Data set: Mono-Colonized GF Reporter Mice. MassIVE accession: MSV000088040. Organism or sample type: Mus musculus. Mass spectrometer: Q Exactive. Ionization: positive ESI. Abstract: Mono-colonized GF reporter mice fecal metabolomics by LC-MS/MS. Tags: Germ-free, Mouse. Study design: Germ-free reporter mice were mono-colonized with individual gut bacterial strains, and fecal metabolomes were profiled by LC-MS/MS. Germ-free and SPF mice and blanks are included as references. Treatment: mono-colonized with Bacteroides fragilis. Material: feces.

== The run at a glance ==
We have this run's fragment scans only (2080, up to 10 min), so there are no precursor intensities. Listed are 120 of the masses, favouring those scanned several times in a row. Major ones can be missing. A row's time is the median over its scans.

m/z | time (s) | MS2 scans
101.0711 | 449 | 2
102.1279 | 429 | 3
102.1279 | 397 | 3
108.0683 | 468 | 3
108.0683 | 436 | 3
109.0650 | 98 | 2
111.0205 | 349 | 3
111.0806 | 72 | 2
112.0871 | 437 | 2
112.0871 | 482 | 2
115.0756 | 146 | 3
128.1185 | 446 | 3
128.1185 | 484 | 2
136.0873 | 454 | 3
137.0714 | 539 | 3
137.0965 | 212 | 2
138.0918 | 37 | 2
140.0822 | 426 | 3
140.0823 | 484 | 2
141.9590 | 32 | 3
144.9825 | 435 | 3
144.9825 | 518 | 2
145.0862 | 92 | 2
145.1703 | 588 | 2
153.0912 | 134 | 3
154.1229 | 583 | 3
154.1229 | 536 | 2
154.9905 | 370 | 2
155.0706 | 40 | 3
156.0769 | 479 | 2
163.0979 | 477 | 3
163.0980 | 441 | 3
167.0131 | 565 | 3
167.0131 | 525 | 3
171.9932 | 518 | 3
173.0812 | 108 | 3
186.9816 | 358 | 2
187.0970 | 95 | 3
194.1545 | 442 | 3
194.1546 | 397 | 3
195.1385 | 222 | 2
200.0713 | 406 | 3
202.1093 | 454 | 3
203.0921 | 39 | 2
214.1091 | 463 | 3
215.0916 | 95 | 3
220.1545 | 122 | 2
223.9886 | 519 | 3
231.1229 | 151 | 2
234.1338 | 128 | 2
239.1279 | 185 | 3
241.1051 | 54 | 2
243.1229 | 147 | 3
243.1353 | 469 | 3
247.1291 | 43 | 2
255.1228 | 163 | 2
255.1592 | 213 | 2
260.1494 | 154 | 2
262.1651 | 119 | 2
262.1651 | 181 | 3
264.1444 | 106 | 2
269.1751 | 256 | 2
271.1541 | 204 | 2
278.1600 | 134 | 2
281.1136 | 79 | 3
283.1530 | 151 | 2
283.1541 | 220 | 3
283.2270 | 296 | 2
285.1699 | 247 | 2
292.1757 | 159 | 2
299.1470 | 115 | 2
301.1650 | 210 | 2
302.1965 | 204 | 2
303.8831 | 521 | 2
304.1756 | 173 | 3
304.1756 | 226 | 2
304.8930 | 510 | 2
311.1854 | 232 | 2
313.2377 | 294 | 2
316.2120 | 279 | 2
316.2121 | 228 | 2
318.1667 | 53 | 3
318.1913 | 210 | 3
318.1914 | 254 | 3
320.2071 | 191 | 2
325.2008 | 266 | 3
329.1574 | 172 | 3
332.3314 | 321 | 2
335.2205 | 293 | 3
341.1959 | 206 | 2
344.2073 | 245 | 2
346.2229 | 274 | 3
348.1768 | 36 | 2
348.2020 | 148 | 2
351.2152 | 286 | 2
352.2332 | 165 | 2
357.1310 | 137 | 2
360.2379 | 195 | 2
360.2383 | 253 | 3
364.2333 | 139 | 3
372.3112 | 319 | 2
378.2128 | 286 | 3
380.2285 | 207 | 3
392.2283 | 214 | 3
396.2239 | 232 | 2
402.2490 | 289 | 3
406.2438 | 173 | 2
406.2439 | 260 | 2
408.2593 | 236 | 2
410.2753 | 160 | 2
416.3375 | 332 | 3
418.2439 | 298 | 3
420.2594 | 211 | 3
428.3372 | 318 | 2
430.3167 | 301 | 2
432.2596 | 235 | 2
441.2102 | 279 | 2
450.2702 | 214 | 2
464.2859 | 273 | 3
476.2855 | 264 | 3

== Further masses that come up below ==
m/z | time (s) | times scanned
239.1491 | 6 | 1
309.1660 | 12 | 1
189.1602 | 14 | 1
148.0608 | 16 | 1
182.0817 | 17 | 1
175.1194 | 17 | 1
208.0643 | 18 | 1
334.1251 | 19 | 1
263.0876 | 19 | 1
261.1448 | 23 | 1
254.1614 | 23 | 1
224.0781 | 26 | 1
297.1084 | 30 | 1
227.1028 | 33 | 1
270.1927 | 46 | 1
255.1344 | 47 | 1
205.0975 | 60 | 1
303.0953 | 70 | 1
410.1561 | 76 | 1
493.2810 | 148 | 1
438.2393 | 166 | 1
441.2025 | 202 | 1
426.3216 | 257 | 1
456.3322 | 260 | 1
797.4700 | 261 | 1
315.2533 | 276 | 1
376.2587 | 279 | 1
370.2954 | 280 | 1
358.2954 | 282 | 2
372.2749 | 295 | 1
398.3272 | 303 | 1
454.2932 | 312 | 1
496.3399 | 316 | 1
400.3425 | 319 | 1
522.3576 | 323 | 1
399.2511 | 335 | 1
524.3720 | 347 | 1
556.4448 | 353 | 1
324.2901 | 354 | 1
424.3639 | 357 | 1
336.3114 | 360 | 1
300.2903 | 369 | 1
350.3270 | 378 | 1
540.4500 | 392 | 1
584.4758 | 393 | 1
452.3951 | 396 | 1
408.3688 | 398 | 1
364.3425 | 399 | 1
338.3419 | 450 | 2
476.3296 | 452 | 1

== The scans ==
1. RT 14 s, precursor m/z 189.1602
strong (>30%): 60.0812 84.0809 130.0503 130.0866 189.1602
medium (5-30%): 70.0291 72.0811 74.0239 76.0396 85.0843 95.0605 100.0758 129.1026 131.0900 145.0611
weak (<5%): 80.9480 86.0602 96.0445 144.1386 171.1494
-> Level 3: C9H20N2O2 | [M+H]+ | Nepsilon,nepsilon,nepsilon-trimethyllysine or isomer | C[N+](C)(C)CCCCC(N)C(=O)[O-].
Peak assignments:
- 60.0812: C3H10N+
- 84.0809: C5H10N+
- 130.0866: C6H12NO2+ (C3H9N lost)
- 144.1386: C8H18NO+ (CH3NO lost)
- 189.1602: C9H21N2O2+ (precursor)

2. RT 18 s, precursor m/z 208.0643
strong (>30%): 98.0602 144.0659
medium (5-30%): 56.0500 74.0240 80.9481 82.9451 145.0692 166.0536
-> Tentatively N-Acetylmethionine sulfoxide, CC(=O)NC(CCS(C)=O)C(=O)O (C7H13NO4S, [M+H]+).
Ranked candidates for C7H13NO4S [M+H]+:
- N-Acetylmethionine sulfoxide, CC(=O)NC(CCS(C)=O)C(=O)O (0.66)
- not listed (0.34)
Peak assignments:
- 56.0500: C3H6N+
- 74.0240: C2H4NO2+
- 98.0602: C5H8NO+
- 144.0659: C6H10NO3+ (CH4OS lost)
- 166.0536: C5H12NO3S+ (C2H2O lost)

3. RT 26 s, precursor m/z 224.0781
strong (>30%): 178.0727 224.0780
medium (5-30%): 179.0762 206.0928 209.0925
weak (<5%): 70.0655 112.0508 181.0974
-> Tentatively 2-[(6-oxo-1,7-dihydropurin-2-yl)amino]propanoic acid, CC(Nc1nc2nc[nH]c2c(=O)[nH]1)C(=O)O (C8H9N5O3, [M+H]+).
Ranked candidates for C8H9N5O3 [M+H]+:
- 2-[(6-oxo-1,7-dihydropurin-2-yl)amino]propanoic acid, CC(Nc1nc2nc[nH]c2c(=O)[nH]1)C(=O)O (0.57)
- not listed (0.43)
Peak assignments:
- 70.0655: C4H8N+
- 112.0508: C4H6N3O+
- 178.0727: C7H8N5O+ (CH2O2 lost)
- 224.0780: C8H10N5O3+ (precursor)

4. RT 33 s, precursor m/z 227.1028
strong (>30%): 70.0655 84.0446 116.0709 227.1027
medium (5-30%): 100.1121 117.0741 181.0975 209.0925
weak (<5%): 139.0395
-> [M+H]+ of PyroGlu-Pro (C10H14N2O4); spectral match. C1(C(=O)N2CCCC2C(=O)O)CCC(=O)N1. Compound class: Organic acids and derivatives / Carboxylic acids and derivatives.
Peak assignments:
- 70.0655: C4H8N+ pyrrolinium (proline/pyrrolidine immonium)
- 84.0446: C4H6NO+ from *C1CCC(=O)N1
- 116.0709: C5H10NO2+
- 139.0395: C7H7O3+ (C3H8N2O lost)
- 181.0975: C9H13N2O2+ (CH2O2 lost)
- 209.0925: C10H13N2O3+ (H2O lost)
- 227.1027: C10H15N2O4+ (precursor)

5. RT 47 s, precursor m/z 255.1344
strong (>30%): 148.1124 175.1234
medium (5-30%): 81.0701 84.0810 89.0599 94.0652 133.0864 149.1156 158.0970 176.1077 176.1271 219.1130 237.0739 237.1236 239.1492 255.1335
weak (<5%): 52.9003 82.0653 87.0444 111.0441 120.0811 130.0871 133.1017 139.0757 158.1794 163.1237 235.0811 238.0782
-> Tentatively pyrraline, NC(CCCCn1c(C=O)ccc1CO)C(=O)O (C12H18N2O4, [M+H]+). Likely class: Carboxylic acids and derivatives.
Ranked candidates for C12H18N2O4 [M+H]+:
- pyrraline, NC(CCCCn1c(C=O)ccc1CO)C(=O)O (0.68)
- NC(CCCCc1cc(CO)[nH]c1C=O)C(=O)O (0.04)
- not listed (0.28)
Peak assignments:
- 81.0701: C6H9+
- 84.0810: C5H10N+
- 89.0599: C4H9O2+
- 94.0652: C6H8N+
- 120.0811: C8H10N+
- 133.0864: C6H13O3+
- 133.1017: C10H13+
- 139.0757: C8H11O2+
- 148.1124: C10H14N+
- 158.0970: C11H12N+
- 175.1234: C11H15N2+ (CH4O4 lost)
- 176.1077: C11H14NO+ (CH5NO3 lost)
- 219.1130: C12H15N2O2+ (2 H2O lost)
- 237.1236: C12H17N2O3+ (H2O lost)
- 255.1335: C12H19N2O4+ (precursor)

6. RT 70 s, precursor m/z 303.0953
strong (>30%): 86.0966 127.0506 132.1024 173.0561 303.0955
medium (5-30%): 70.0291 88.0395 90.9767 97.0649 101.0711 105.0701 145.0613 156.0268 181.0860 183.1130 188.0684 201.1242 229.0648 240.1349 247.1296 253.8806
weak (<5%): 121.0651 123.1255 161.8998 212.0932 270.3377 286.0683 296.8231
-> Tentatively Asp-Phe, NC(CC(=O)O)C(=O)NC(Cc1ccccc1)C(=O)O or a related isomer (C13H16N2O5, [M+Na]+).
Peak assignments:
- 70.0291: C3H4NO+
- 86.0966: C5H12N+
- 88.0395: C3H6NO2+
- 97.0649: C6H9O+
- 101.0711: C4H9N2O+
- 105.0701: C8H9+
- 121.0651: C8H9O+
- 127.0506: C5H7N2O2+
- 145.0613: C5H9N2O3+
- 156.0268: C4H7NNaO4+
- 173.0561: C6H9N2O4+
- 181.0860: C10H13O3+
- 183.1130: C9H15N2O2+
- 188.0684: C9H11NNaO2+
- 212.0932: C10H14NO4+ (C3H2NNaO lost)
- 286.0683: C13H13NNaO5+ (NH3 lost)
- 303.0955: C13H16N2NaO5+ (precursor)

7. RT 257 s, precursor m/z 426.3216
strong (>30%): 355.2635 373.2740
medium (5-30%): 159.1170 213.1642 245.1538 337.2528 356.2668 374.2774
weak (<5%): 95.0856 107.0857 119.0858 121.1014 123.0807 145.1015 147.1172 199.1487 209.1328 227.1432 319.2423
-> [M+NH4]+, C24H40O5, CC(CCC(=O)O)C1CCC2C3C(O)CC4CC(O)CCC4(C)C3CC(O)C12C, cholic acid [level 2].
Peak assignments:
- 95.0856: C7H11+
- 107.0857: C8H11+
- 119.0858: C9H11+
- 145.1015: C11H13+
- 147.1172: C11H15+
- 159.1170: C12H15+
- 199.1487: C15H19+
- 209.1328: C16H17+
- 213.1642: C16H21+
- 227.1432: C16H19O+
- 337.2528: C24H33O+
- 355.2635: C24H35O2+
- 373.2740: C24H37O3+ (2 H2O + NH3 lost)

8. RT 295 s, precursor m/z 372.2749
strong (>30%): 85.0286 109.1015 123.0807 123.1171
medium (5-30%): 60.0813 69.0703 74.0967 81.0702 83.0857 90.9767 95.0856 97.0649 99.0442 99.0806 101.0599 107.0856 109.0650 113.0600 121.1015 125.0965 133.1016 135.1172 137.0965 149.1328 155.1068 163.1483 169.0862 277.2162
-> acylcarnitine; CAR 13:1;O; C20H37NO5; [M+H]+.
Peak assignments:
- 60.0813: C3H10N+
- 69.0703: C5H9+
- 74.0967: C4H12N+
- 81.0702: C6H9+
- 83.0857: C6H11+
- 85.0286: C4H5O2+
- 95.0856: C7H11+
- 97.0649: C6H9O+
- 99.0442: C5H7O2+
- 99.0806: C6H11O+
- 101.0599: C5H9O2+
- 107.0856: C8H11+
- 109.0650: C7H9O+
- 109.1015: C8H13+
- 113.0600: C6H9O2+
- 123.1171: C9H15+
- 125.0965: C8H13O+
- 133.1016: C10H13+
- 135.1172: C10H15+
- 149.1328: C11H17+
- 155.1068: C9H15O2+
- 163.1483: C12H19+
- 169.0862: C9H13O3+
- 277.2162: C18H29O2+

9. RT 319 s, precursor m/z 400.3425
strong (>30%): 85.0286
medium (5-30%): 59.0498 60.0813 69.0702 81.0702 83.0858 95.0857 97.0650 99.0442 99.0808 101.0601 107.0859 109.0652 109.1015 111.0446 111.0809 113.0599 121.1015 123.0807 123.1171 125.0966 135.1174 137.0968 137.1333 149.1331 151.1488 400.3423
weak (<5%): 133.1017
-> CAR 16:0, C23H45NO4, [M+H]+; acylcarnitine by its class-specific fragments. Branching and the place of the chain on the backbone are not determined.
Peak assignments:
- 59.0498: C3H7O+
- 60.0813: C3H10N+
- 69.0702: C5H9+
- 81.0702: C6H9+
- 83.0858: C6H11+
- 85.0286: C4H5O2+
- 95.0857: C7H11+
- 97.0650: C6H9O+
- 99.0442: C5H7O2+
- 99.0808: C6H11O+
- 101.0601: C5H9O2+
- 107.0859: C8H11+
- 109.0652: C7H9O+
- 109.1015: C8H13+
- 111.0446: C6H7O2+
- 111.0809: C7H11O+
- 113.0599: C6H9O2+
- 123.1171: C9H15+
- 125.0966: C8H13O+
- 133.1017: C10H13+
- 135.1174: C10H15+
- 137.1333: C10H17+
- 149.1331: C11H17+
- 151.1488: C11H19+
- 400.3423: C23H46NO4+ (precursor)

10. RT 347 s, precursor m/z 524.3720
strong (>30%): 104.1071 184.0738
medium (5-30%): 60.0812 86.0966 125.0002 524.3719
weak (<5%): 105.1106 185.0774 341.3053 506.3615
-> Lipid: LPC 18:0 (C26H54NO7P, [M+H]+).
Peak assignments:
- 60.0812: C3H10N+
- 86.0966: C5H12N+
- 104.1071: C5H14NO+
- 125.0002: C2H6O4P+
- 184.0738: C5H15NO4P+
- 524.3719: C26H55NO7P+ (precursor)

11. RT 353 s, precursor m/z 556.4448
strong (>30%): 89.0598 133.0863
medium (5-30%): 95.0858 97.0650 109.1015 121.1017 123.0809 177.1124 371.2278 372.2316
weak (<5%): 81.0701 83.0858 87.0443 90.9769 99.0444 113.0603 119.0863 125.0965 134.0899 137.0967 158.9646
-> [M+NH4]+ of C28H58O9; probably Octaethylene glycol monododecyl ether, CCCCCCCCCCCCOCCOCCOCCOCCOCCOCCOCCOCCO or a near isomer. Likely class: Organooxygen compounds.
Peak assignments:
- 81.0701: C6H9+
- 89.0598: C4H9O2+
- 95.0858: C7H11+
- 97.0650: C6H9O+
- 109.1015: C8H13+
- 113.0603: C6H9O2+
- 133.0863: C6H13O3+
- 177.1124: C8H17O4+
- 371.2278: C16H35O9+

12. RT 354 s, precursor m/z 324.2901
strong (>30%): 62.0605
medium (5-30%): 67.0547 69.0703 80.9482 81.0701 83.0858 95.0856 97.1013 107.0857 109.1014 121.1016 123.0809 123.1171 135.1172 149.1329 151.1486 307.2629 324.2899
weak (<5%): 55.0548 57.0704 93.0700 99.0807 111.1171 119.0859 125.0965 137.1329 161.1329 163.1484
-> Fragments are those of a N-acylethanolamine. Mass fits NAE 18:2, C20H37NO2, as [M+H]+.
Peak assignments:
- 62.0605: C2H8NO+
- 67.0547: C5H7+
- 69.0703: C5H9+
- 81.0701: C6H9+
- 83.0858: C6H11+
- 93.0700: C7H9+
- 95.0856: C7H11+
- 97.1013: C7H13+
- 107.0857: C8H11+
- 109.1014: C8H13+
- 123.1171: C9H15+
- 135.1172: C10H15+
- 137.1329: C10H17+
- 149.1329: C11H17+
- 151.1486: C11H19+
- 307.2629: C20H35O2+ (NH3 lost)
- 324.2899: C20H38NO2+ (precursor)

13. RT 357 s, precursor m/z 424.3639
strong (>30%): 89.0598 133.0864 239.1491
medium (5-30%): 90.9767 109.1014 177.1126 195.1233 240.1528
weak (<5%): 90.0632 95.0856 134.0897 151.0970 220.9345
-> [M+NH4]+ of C22H46O6; probably Laureth-5, CCCCCCCCCCCCOCCOCCOCCOCCOCCO or a near isomer. Likely class: Organooxygen compounds.
Ranked candidates for C22H46O6 [M+NH4]+:
- Laureth-5, CCCCCCCCCCCCOCCOCCOCCOCCOCCO (0.49)
- CCCCCCCCCCC(C)OCCOCCOCCOCCOCCO (0.17)
- CCCCCCCCCC(CC)OCCOCCOCCOCCOCCO (0.09)
- CCCCCCCC(CCCC)OCCOCCOCCOCCOCCO (0.04)
- not listed (0.21)
Peak assignments:
- 109.1014: C8H13+
- 151.0970: C6H15O4+
- 195.1233: C8H19O5+
- 239.1491: C10H23O6+

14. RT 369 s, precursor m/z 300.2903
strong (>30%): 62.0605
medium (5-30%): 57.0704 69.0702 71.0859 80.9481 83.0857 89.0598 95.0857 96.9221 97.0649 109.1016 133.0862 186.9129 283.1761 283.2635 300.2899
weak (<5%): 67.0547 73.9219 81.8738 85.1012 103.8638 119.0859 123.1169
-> [M+H]+ of NAE 16:0, C18H37NO2 (rule-based lipid annotation).
Peak assignments:
- 57.0704: C4H9+
- 62.0605: C2H8NO+
- 67.0547: C5H7+
- 69.0702: C5H9+
- 71.0859: C5H11+
- 83.0857: C6H11+
- 85.1012: C6H13+
- 95.0857: C7H11+
- 97.0649: C6H9O+
- 109.1016: C8H13+
- 119.0859: C9H11+
- 123.1169: C9H15+
- 283.2635: C18H35O2+ (NH3 lost)
- 300.2899: C18H38NO2+ (precursor)

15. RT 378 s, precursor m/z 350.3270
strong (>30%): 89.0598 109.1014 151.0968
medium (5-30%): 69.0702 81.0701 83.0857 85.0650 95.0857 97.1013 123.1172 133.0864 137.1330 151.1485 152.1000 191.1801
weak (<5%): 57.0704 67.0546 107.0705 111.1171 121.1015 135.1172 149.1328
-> Tentatively 2-[2-(2-tridecoxyethoxy)ethoxy]ethanol, CCCCCCCCCCCCCOCCOCCOCCO or a related isomer (C19H40O4, [M+NH4]+). Likely class: Organooxygen compounds.
Ranked candidates for C19H40O4 [M+NH4]+:
- 2-[2-(2-tridecoxyethoxy)ethoxy]ethanol, CCCCCCCCCCCCCOCCOCCOCCO (0.38)
- 2-[2-(2-tridecan-2-yloxyethoxy)ethoxy]ethanol, CCCCCCCCCCCC(C)OCCOCCOCCO (0.05)
- 2-[2-[2-(11-methyldodecoxy)ethoxy]ethoxy]ethanol, CC(C)CCCCCCCCCCOCCOCCOCCO (0.04)
- not listed (0.53)
Peak assignments:
- 57.0704: C4H9+
- 69.0702: C5H9+
- 81.0701: C6H9+
- 83.0857: C6H11+
- 85.0650: C5H9O+
- 95.0857: C7H11+
- 97.1013: C7H13+
- 107.0705: C4H11O3+
- 109.1014: C8H13+
- 123.1172: C9H15+
- 137.1330: C10H17+
- 151.0968: C6H15O4+
- 151.1485: C11H19+
- 191.1801: C14H23+

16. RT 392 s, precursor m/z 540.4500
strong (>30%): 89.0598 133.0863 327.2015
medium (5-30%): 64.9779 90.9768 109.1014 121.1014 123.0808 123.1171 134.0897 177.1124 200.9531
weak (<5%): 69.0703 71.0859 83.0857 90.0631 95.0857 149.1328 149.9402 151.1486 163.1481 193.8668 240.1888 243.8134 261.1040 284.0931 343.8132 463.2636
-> Tentatively CCCCCCCCCCCCCCOCCOCCOCCOCCOCCOCCOCCO or a related isomer (C28H58O8, [M+NH4]+). Likely class: Organooxygen compounds.
Peak assignments:
- 71.0859: C5H11+
- 83.0857: C6H11+
- 95.0857: C7H11+
- 109.1014: C8H13+
- 123.1171: C9H15+
- 149.1328: C11H17+
- 151.1486: C11H19+
- 163.1481: C12H19+
- 327.2015: C14H31O8+

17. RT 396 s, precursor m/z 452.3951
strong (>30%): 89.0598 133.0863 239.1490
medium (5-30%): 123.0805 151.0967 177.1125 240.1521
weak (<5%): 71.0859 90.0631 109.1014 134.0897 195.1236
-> [M+NH4]+ of C24H50O6; probably CCCCCCCCCCCCCCOCCOCCOCCOCCOCCO or a near isomer. Likely class: Organooxygen compounds.
Peak assignments:
- 109.1014: C8H13+
- 151.0967: C6H15O4+
- 195.1236: C8H19O5+
- 239.1490: C10H23O6+

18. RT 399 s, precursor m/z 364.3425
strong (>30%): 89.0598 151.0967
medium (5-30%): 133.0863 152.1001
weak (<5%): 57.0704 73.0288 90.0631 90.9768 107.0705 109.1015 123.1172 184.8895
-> Tentatively 2-[2-(2-tetradecoxyethoxy)ethoxy]ethanol, CCCCCCCCCCCCCCOCCOCCOCCO or a related isomer (C20H42O4, [M+NH4]+). Likely class: Organooxygen compounds.
Peak assignments:
- 107.0705: C4H11O3+
- 151.0967: C6H15O4+

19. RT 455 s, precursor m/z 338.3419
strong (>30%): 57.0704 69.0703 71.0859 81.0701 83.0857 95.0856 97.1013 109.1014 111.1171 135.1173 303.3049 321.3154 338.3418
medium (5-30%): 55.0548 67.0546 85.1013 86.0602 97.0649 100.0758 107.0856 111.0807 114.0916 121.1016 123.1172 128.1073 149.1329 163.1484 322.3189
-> C22H43NO, seen as [M+H]+: FA 22:1 amide. Class: fatty acid amide.
Peak assignments:
- 55.0548: C4H7+
- 57.0704: C4H9+
- 67.0546: C5H7+
- 69.0703: C5H9+
- 71.0859: C5H11+
- 81.0701: C6H9+
- 83.0857: C6H11+
- 85.1013: C6H13+
- 86.0602: C4H8NO+
- 95.0856: C7H11+
- 97.0649: C6H9O+
- 97.1013: C7H13+
- 100.0758: C5H10NO+
- 107.0856: C8H11+
- 109.1014: C8H13+
- 111.0807: C7H11O+
- 111.1171: C8H15+
- 114.0916: C6H12NO+
- 123.1172: C9H15+
- 128.1073: C7H14NO+
- 135.1173: C10H15+
- 149.1329: C11H17+
- 163.1484: C12H19+
- 303.3049: C22H39+ (H2O + NH3 lost)
- 321.3154: C22H41O+ (NH3 lost)
- 338.3418: C22H44NO+ (precursor)

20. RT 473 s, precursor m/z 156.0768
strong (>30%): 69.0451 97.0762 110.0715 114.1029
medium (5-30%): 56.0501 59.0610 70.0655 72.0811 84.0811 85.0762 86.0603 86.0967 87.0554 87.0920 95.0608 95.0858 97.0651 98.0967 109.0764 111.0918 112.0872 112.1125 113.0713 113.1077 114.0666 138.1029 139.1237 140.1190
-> Tentatively histidine, NC(Cc1c[nH]cn1)C(=O)O (C6H9N3O2, [M+H]+).
Ranked candidates for C6H9N3O2 [M+H]+:
- histidine, NC(Cc1c[nH]cn1)C(=O)O (0.62)
- not listed (0.38)
Peak assignments:
- 56.0501: C3H6N+
- 59.0610: C2H7N2+ (C4H3NO2 lost)
- 69.0451: C3H5N2+ (C3H5NO2 lost)
- 70.0655: C4H8N+ (C2H2N2O2 lost)
- 72.0811: C4H10N+ (C2N2O2 lost)
- 84.0811: C5H10N+ (CN2O2 lost)
- 85.0762: C4H9N2+ (C2HNO2 lost)
- 86.0603: C4H8NO+ (C2H2N2O lost)
- 87.0554: C3H7N2O+ (C3H3NO lost)
- 95.0608: C5H7N2+ (CH3NO2 lost)
- 97.0762: C5H9N2+ (CHNO2 lost)
- 110.0715: C5H8N3+ (CH2O2 lost)
- 112.0872: C5H10N3+ (CO2 lost)
- 113.0713: C5H9N2O+ (HNCO lost)
- 114.0666: C4H8N3O+ (C2H2O lost)

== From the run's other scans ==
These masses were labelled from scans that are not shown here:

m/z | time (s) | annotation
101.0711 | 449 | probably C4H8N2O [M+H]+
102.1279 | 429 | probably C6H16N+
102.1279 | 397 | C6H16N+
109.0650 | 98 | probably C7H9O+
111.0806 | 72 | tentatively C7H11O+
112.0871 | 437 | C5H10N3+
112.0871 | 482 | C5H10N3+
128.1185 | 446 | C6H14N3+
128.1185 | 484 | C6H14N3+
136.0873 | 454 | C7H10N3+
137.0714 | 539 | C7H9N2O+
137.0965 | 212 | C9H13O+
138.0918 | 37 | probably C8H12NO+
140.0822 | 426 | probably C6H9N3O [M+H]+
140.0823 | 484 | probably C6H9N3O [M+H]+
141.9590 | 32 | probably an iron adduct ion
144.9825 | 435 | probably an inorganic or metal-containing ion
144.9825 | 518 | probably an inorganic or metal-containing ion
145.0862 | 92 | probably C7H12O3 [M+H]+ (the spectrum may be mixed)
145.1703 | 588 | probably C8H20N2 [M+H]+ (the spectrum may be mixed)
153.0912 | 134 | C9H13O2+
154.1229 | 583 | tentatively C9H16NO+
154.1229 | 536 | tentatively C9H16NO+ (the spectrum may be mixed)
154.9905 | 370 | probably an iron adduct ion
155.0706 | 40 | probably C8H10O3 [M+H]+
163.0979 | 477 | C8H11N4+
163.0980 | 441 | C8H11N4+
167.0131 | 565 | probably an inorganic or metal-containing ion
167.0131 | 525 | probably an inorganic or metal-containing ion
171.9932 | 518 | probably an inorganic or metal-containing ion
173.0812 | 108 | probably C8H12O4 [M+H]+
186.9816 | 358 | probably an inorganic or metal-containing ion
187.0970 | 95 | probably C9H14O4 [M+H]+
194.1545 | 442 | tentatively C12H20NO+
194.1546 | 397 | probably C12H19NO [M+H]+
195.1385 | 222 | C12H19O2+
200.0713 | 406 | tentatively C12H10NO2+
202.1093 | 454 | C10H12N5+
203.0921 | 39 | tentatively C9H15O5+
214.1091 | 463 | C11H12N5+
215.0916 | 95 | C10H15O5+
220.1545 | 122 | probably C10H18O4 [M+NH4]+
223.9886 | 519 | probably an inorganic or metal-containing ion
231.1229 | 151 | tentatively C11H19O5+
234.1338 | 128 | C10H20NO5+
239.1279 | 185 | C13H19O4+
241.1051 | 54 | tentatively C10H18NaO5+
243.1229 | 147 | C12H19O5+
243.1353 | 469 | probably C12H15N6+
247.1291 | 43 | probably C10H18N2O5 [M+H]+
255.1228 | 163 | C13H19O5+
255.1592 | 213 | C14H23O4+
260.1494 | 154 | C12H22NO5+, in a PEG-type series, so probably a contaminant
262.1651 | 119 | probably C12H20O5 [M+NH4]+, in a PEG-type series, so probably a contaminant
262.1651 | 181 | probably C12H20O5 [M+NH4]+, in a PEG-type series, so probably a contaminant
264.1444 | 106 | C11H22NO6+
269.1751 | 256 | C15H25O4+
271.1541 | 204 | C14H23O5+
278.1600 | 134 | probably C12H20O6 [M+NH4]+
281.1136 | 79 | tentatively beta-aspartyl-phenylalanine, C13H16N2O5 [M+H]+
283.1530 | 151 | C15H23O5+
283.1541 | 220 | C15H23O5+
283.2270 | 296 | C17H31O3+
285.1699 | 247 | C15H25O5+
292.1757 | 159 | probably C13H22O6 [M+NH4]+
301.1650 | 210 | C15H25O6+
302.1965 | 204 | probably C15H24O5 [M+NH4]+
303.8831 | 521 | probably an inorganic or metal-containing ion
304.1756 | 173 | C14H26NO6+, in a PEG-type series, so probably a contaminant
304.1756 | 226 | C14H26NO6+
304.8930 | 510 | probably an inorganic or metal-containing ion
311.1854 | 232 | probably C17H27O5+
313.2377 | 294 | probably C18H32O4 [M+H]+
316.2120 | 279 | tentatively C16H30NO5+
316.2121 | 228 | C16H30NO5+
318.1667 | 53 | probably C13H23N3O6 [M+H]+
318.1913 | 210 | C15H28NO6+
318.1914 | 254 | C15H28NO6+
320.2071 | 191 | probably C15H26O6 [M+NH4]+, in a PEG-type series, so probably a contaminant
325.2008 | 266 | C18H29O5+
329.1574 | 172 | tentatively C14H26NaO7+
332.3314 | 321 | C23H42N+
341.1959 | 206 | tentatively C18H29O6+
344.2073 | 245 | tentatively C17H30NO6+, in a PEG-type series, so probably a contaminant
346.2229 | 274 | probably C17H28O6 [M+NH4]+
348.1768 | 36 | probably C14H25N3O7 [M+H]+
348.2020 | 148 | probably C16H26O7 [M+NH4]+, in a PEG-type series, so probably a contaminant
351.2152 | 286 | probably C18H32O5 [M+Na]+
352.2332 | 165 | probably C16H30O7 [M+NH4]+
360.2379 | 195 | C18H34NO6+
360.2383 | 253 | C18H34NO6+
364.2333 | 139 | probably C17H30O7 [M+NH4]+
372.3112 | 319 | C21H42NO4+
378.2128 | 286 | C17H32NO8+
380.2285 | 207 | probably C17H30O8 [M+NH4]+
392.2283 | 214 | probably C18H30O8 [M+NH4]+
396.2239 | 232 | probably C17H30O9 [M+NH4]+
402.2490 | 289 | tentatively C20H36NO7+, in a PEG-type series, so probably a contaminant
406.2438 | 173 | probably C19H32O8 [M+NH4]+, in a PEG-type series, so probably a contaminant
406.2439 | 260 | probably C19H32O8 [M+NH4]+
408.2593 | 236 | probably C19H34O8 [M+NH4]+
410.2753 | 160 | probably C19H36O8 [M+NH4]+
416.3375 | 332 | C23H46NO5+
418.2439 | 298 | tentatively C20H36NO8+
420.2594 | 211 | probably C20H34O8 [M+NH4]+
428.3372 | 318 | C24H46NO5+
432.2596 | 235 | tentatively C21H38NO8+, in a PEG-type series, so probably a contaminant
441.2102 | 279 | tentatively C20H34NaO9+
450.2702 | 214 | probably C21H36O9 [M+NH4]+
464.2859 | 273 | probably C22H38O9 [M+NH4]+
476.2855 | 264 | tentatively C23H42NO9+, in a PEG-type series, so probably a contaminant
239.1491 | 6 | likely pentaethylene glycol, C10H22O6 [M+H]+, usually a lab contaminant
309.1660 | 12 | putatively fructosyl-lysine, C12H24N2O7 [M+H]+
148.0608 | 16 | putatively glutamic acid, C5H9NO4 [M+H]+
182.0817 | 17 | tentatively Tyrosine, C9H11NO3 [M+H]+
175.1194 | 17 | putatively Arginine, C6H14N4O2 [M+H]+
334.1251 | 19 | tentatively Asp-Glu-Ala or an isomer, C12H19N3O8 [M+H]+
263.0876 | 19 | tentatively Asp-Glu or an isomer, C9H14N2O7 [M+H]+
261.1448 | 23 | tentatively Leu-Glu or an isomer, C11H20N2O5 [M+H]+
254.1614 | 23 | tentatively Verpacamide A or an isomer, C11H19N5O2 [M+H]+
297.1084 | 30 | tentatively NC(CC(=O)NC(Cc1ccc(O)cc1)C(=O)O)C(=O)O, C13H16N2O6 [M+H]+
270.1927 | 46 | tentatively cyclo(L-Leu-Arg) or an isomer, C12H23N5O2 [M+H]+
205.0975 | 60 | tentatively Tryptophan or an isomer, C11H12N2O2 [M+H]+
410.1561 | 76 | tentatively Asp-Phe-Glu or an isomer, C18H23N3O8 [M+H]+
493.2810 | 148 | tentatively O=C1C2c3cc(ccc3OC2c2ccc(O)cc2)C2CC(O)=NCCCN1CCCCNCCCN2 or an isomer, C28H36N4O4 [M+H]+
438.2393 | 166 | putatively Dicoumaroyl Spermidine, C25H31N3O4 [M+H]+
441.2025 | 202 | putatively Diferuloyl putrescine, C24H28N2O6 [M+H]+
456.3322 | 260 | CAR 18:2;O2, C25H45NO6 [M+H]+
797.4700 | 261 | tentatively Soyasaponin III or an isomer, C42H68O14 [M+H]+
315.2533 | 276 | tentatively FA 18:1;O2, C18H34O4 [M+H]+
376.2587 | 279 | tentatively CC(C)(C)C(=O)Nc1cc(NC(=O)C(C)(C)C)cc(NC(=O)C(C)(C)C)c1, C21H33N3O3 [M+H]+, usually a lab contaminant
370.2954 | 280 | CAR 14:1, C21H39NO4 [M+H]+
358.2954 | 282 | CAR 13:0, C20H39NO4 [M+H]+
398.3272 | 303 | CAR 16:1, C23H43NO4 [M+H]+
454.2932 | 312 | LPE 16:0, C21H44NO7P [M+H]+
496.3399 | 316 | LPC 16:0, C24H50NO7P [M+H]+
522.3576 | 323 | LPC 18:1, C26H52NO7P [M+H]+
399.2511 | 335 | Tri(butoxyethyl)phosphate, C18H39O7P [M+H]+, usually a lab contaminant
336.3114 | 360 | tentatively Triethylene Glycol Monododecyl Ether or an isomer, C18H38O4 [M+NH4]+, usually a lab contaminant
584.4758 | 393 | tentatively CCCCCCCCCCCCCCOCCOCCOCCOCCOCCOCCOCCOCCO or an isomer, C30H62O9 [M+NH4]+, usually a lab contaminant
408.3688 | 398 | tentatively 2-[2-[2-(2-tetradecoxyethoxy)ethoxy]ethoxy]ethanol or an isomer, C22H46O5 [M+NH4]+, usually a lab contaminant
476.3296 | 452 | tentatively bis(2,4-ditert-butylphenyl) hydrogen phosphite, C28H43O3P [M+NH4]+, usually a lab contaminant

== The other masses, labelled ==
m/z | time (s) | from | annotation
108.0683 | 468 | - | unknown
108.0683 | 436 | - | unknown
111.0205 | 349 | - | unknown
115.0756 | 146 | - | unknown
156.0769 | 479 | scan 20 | tentatively histidine, C6H9N3O2 [M+H]+
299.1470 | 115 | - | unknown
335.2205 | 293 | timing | probably [M+Na]+ of the molecule that gives 313.2377 (C18H32O4)
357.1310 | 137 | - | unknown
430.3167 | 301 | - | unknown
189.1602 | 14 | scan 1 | tentatively Nepsilon,nepsilon,nepsilon-trimethyllysine or an isomer, C9H20N2O2 [M+H]+
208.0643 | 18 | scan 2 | tentatively N-Acetylmethionine sulfoxide, C7H13NO4S [M+H]+
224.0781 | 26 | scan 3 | tentatively 2-[(6-oxo-1,7-dihydropurin-2-yl)amino]propanoic acid, C8H9N5O3 [M+H]+
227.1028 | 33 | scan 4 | putatively PyroGlu-Pro, C10H14N2O4 [M+H]+
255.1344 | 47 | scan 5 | tentatively pyrraline, C12H18N2O4 [M+H]+
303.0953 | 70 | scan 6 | tentatively Asp-Phe or an isomer, C13H16N2O5 [M+Na]+
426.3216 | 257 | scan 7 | putatively cholic acid, C24H40O5 [M+NH4]+
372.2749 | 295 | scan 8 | CAR 13:1;O, C20H37NO5 [M+H]+
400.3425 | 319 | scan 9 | CAR 16:0, C23H45NO4 [M+H]+
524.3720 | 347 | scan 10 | LPC 18:0, C26H54NO7P [M+H]+
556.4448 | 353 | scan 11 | likely Octaethylene glycol monododecyl ether or an isomer, C28H58O9 [M+NH4]+, usually a lab contaminant
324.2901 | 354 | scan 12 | NAE 18:2, C20H37NO2 [M+H]+
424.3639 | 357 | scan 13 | likely Laureth-5 or an isomer, C22H46O6 [M+NH4]+, usually a lab contaminant
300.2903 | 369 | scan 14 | NAE 16:0, C18H37NO2 [M+H]+
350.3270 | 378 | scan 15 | tentatively 2-[2-(2-tridecoxyethoxy)ethoxy]ethanol or an isomer, C19H40O4 [M+NH4]+, usually a lab contaminant
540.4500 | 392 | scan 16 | tentatively CCCCCCCCCCCCCCOCCOCCOCCOCCOCCOCCOCCO or an isomer, C28H58O8 [M+NH4]+, usually a lab contaminant
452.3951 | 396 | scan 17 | likely CCCCCCCCCCCCCCOCCOCCOCCOCCOCCO or an isomer, C24H50O6 [M+NH4]+, usually a lab contaminant
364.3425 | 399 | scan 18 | tentatively 2-[2-(2-tetradecoxyethoxy)ethoxy]ethanol or an isomer, C20H42O4 [M+NH4]+, usually a lab contaminant
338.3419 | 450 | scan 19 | putatively FA 22:1 amide, C22H43NO [M+H]+, usually a lab contaminant

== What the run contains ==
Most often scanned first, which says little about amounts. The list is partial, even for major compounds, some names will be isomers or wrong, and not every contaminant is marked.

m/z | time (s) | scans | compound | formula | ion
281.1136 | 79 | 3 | tentatively beta-aspartyl-phenylalanine | C13H16N2O5 | [M+H]+
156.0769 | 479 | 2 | tentatively histidine | C6H9N3O2 | [M+H]+
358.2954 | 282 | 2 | CAR 13:0 | C20H39NO4 | [M+H]+
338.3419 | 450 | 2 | putatively FA 22:1 amide, usually a lab contaminant | C22H43NO | [M+H]+
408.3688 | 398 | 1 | tentatively 2-[2-[2-(2-tetradecoxyethoxy)ethoxy]ethoxy]ethanol or an isomer, usually a lab contaminant | C22H46O5 | [M+NH4]+
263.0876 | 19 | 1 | tentatively Asp-Glu or an isomer | C9H14N2O7 | [M+H]+
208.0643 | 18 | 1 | tentatively N-Acetylmethionine sulfoxide | C7H13NO4S | [M+H]+
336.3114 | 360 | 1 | tentatively Triethylene Glycol Monododecyl Ether or an isomer, usually a lab contaminant | C18H38O4 | [M+NH4]+
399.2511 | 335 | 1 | Tri(butoxyethyl)phosphate, usually a lab contaminant | C18H39O7P | [M+H]+
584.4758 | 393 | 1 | tentatively CCCCCCCCCCCCCCOCCOCCOCCOCCOCCOCCOCCOCCO or an isomer, usually a lab contaminant | C30H62O9 | [M+NH4]+
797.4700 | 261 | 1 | tentatively Soyasaponin III or an isomer | C42H68O14 | [M+H]+
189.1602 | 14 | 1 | tentatively Nepsilon,nepsilon,nepsilon-trimethyllysine or an isomer | C9H20N2O2 | [M+H]+
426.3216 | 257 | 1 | putatively cholic acid | C24H40O5 | [M+NH4]+
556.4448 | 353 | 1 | likely Octaethylene glycol monododecyl ether or an isomer, usually a lab contaminant | C28H58O9 | [M+NH4]+
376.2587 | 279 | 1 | tentatively CC(C)(C)C(=O)Nc1cc(NC(=O)C(C)(C)C)cc(NC(=O)C(C)(C)C)c1, usually a lab contaminant | C21H33N3O3 | [M+H]+
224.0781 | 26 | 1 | tentatively 2-[(6-oxo-1,7-dihydropurin-2-yl)amino]propanoic acid | C8H9N5O3 | [M+H]+
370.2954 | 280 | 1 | CAR 14:1 | C21H39NO4 | [M+H]+
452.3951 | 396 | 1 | likely CCCCCCCCCCCCCCOCCOCCOCCOCCOCCO or an isomer, usually a lab contaminant | C24H50O6 | [M+NH4]+
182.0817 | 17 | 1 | tentatively Tyrosine | C9H11NO3 | [M+H]+
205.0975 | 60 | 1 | tentatively Tryptophan or an isomer | C11H12N2O2 | [M+H]+
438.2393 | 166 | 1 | putatively Dicoumaroyl Spermidine | C25H31N3O4 | [M+H]+
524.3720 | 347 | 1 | LPC 18:0 | C26H54NO7P | [M+H]+
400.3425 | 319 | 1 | CAR 16:0 | C23H45NO4 | [M+H]+
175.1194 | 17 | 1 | putatively Arginine | C6H14N4O2 | [M+H]+
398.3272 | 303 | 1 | CAR 16:1 | C23H43NO4 | [M+H]+
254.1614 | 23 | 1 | tentatively Verpacamide A or an isomer | C11H19N5O2 | [M+H]+
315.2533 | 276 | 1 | tentatively FA 18:1;O2 | C18H34O4 | [M+H]+
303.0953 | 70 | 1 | tentatively Asp-Phe or an isomer | C13H16N2O5 | [M+Na]+
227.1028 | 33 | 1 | putatively PyroGlu-Pro | C10H14N2O4 | [M+H]+
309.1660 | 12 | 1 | putatively fructosyl-lysine | C12H24N2O7 | [M+H]+
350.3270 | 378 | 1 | tentatively 2-[2-(2-tridecoxyethoxy)ethoxy]ethanol or an isomer, usually a lab contaminant | C19H40O4 | [M+NH4]+
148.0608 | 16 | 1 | putatively glutamic acid | C5H9NO4 | [M+H]+
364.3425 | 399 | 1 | tentatively 2-[2-(2-tetradecoxyethoxy)ethoxy]ethanol or an isomer, usually a lab contaminant | C20H42O4 | [M+NH4]+
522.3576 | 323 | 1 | LPC 18:1 | C26H52NO7P | [M+H]+
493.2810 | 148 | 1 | tentatively O=C1C2c3cc(ccc3OC2c2ccc(O)cc2)C2CC(O)=NCCCN1CCCCNCCCN2 or an isomer | C28H36N4O4 | [M+H]+
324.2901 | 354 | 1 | NAE 18:2 | C20H37NO2 | [M+H]+
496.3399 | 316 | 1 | LPC 16:0 | C24H50NO7P | [M+H]+
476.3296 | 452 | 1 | tentatively bis(2,4-ditert-butylphenyl) hydrogen phosphite, usually a lab contaminant | C28H43O3P | [M+NH4]+
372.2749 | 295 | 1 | CAR 13:1;O | C20H37NO5 | [M+H]+
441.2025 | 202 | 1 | putatively Diferuloyl putrescine | C24H28N2O6 | [M+H]+
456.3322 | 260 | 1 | CAR 18:2;O2 | C25H45NO6 | [M+H]+
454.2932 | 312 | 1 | LPE 16:0 | C21H44NO7P | [M+H]+
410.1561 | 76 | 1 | tentatively Asp-Phe-Glu or an isomer | C18H23N3O8 | [M+H]+
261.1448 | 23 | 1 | tentatively Leu-Glu or an isomer | C11H20N2O5 | [M+H]+
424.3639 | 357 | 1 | likely Laureth-5 or an isomer, usually a lab contaminant | C22H46O6 | [M+NH4]+
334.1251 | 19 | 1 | tentatively Asp-Glu-Ala or an isomer | C12H19N3O8 | [M+H]+
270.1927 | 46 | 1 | tentatively cyclo(L-Leu-Arg) or an isomer | C12H23N5O2 | [M+H]+
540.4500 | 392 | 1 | tentatively CCCCCCCCCCCCCCOCCOCCOCCOCCOCCOCCOCCO or an isomer, usually a lab contaminant | C28H58O8 | [M+NH4]+
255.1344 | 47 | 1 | tentatively pyrraline | C12H18N2O4 | [M+H]+
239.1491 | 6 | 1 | likely pentaethylene glycol, usually a lab contaminant | C10H22O6 | [M+H]+
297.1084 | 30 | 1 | tentatively NC(CC(=O)NC(Cc1ccc(O)cc1)C(=O)O)C(=O)O | C13H16N2O6 | [M+H]+
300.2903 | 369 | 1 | NAE 16:0 | C18H37NO2 | [M+H]+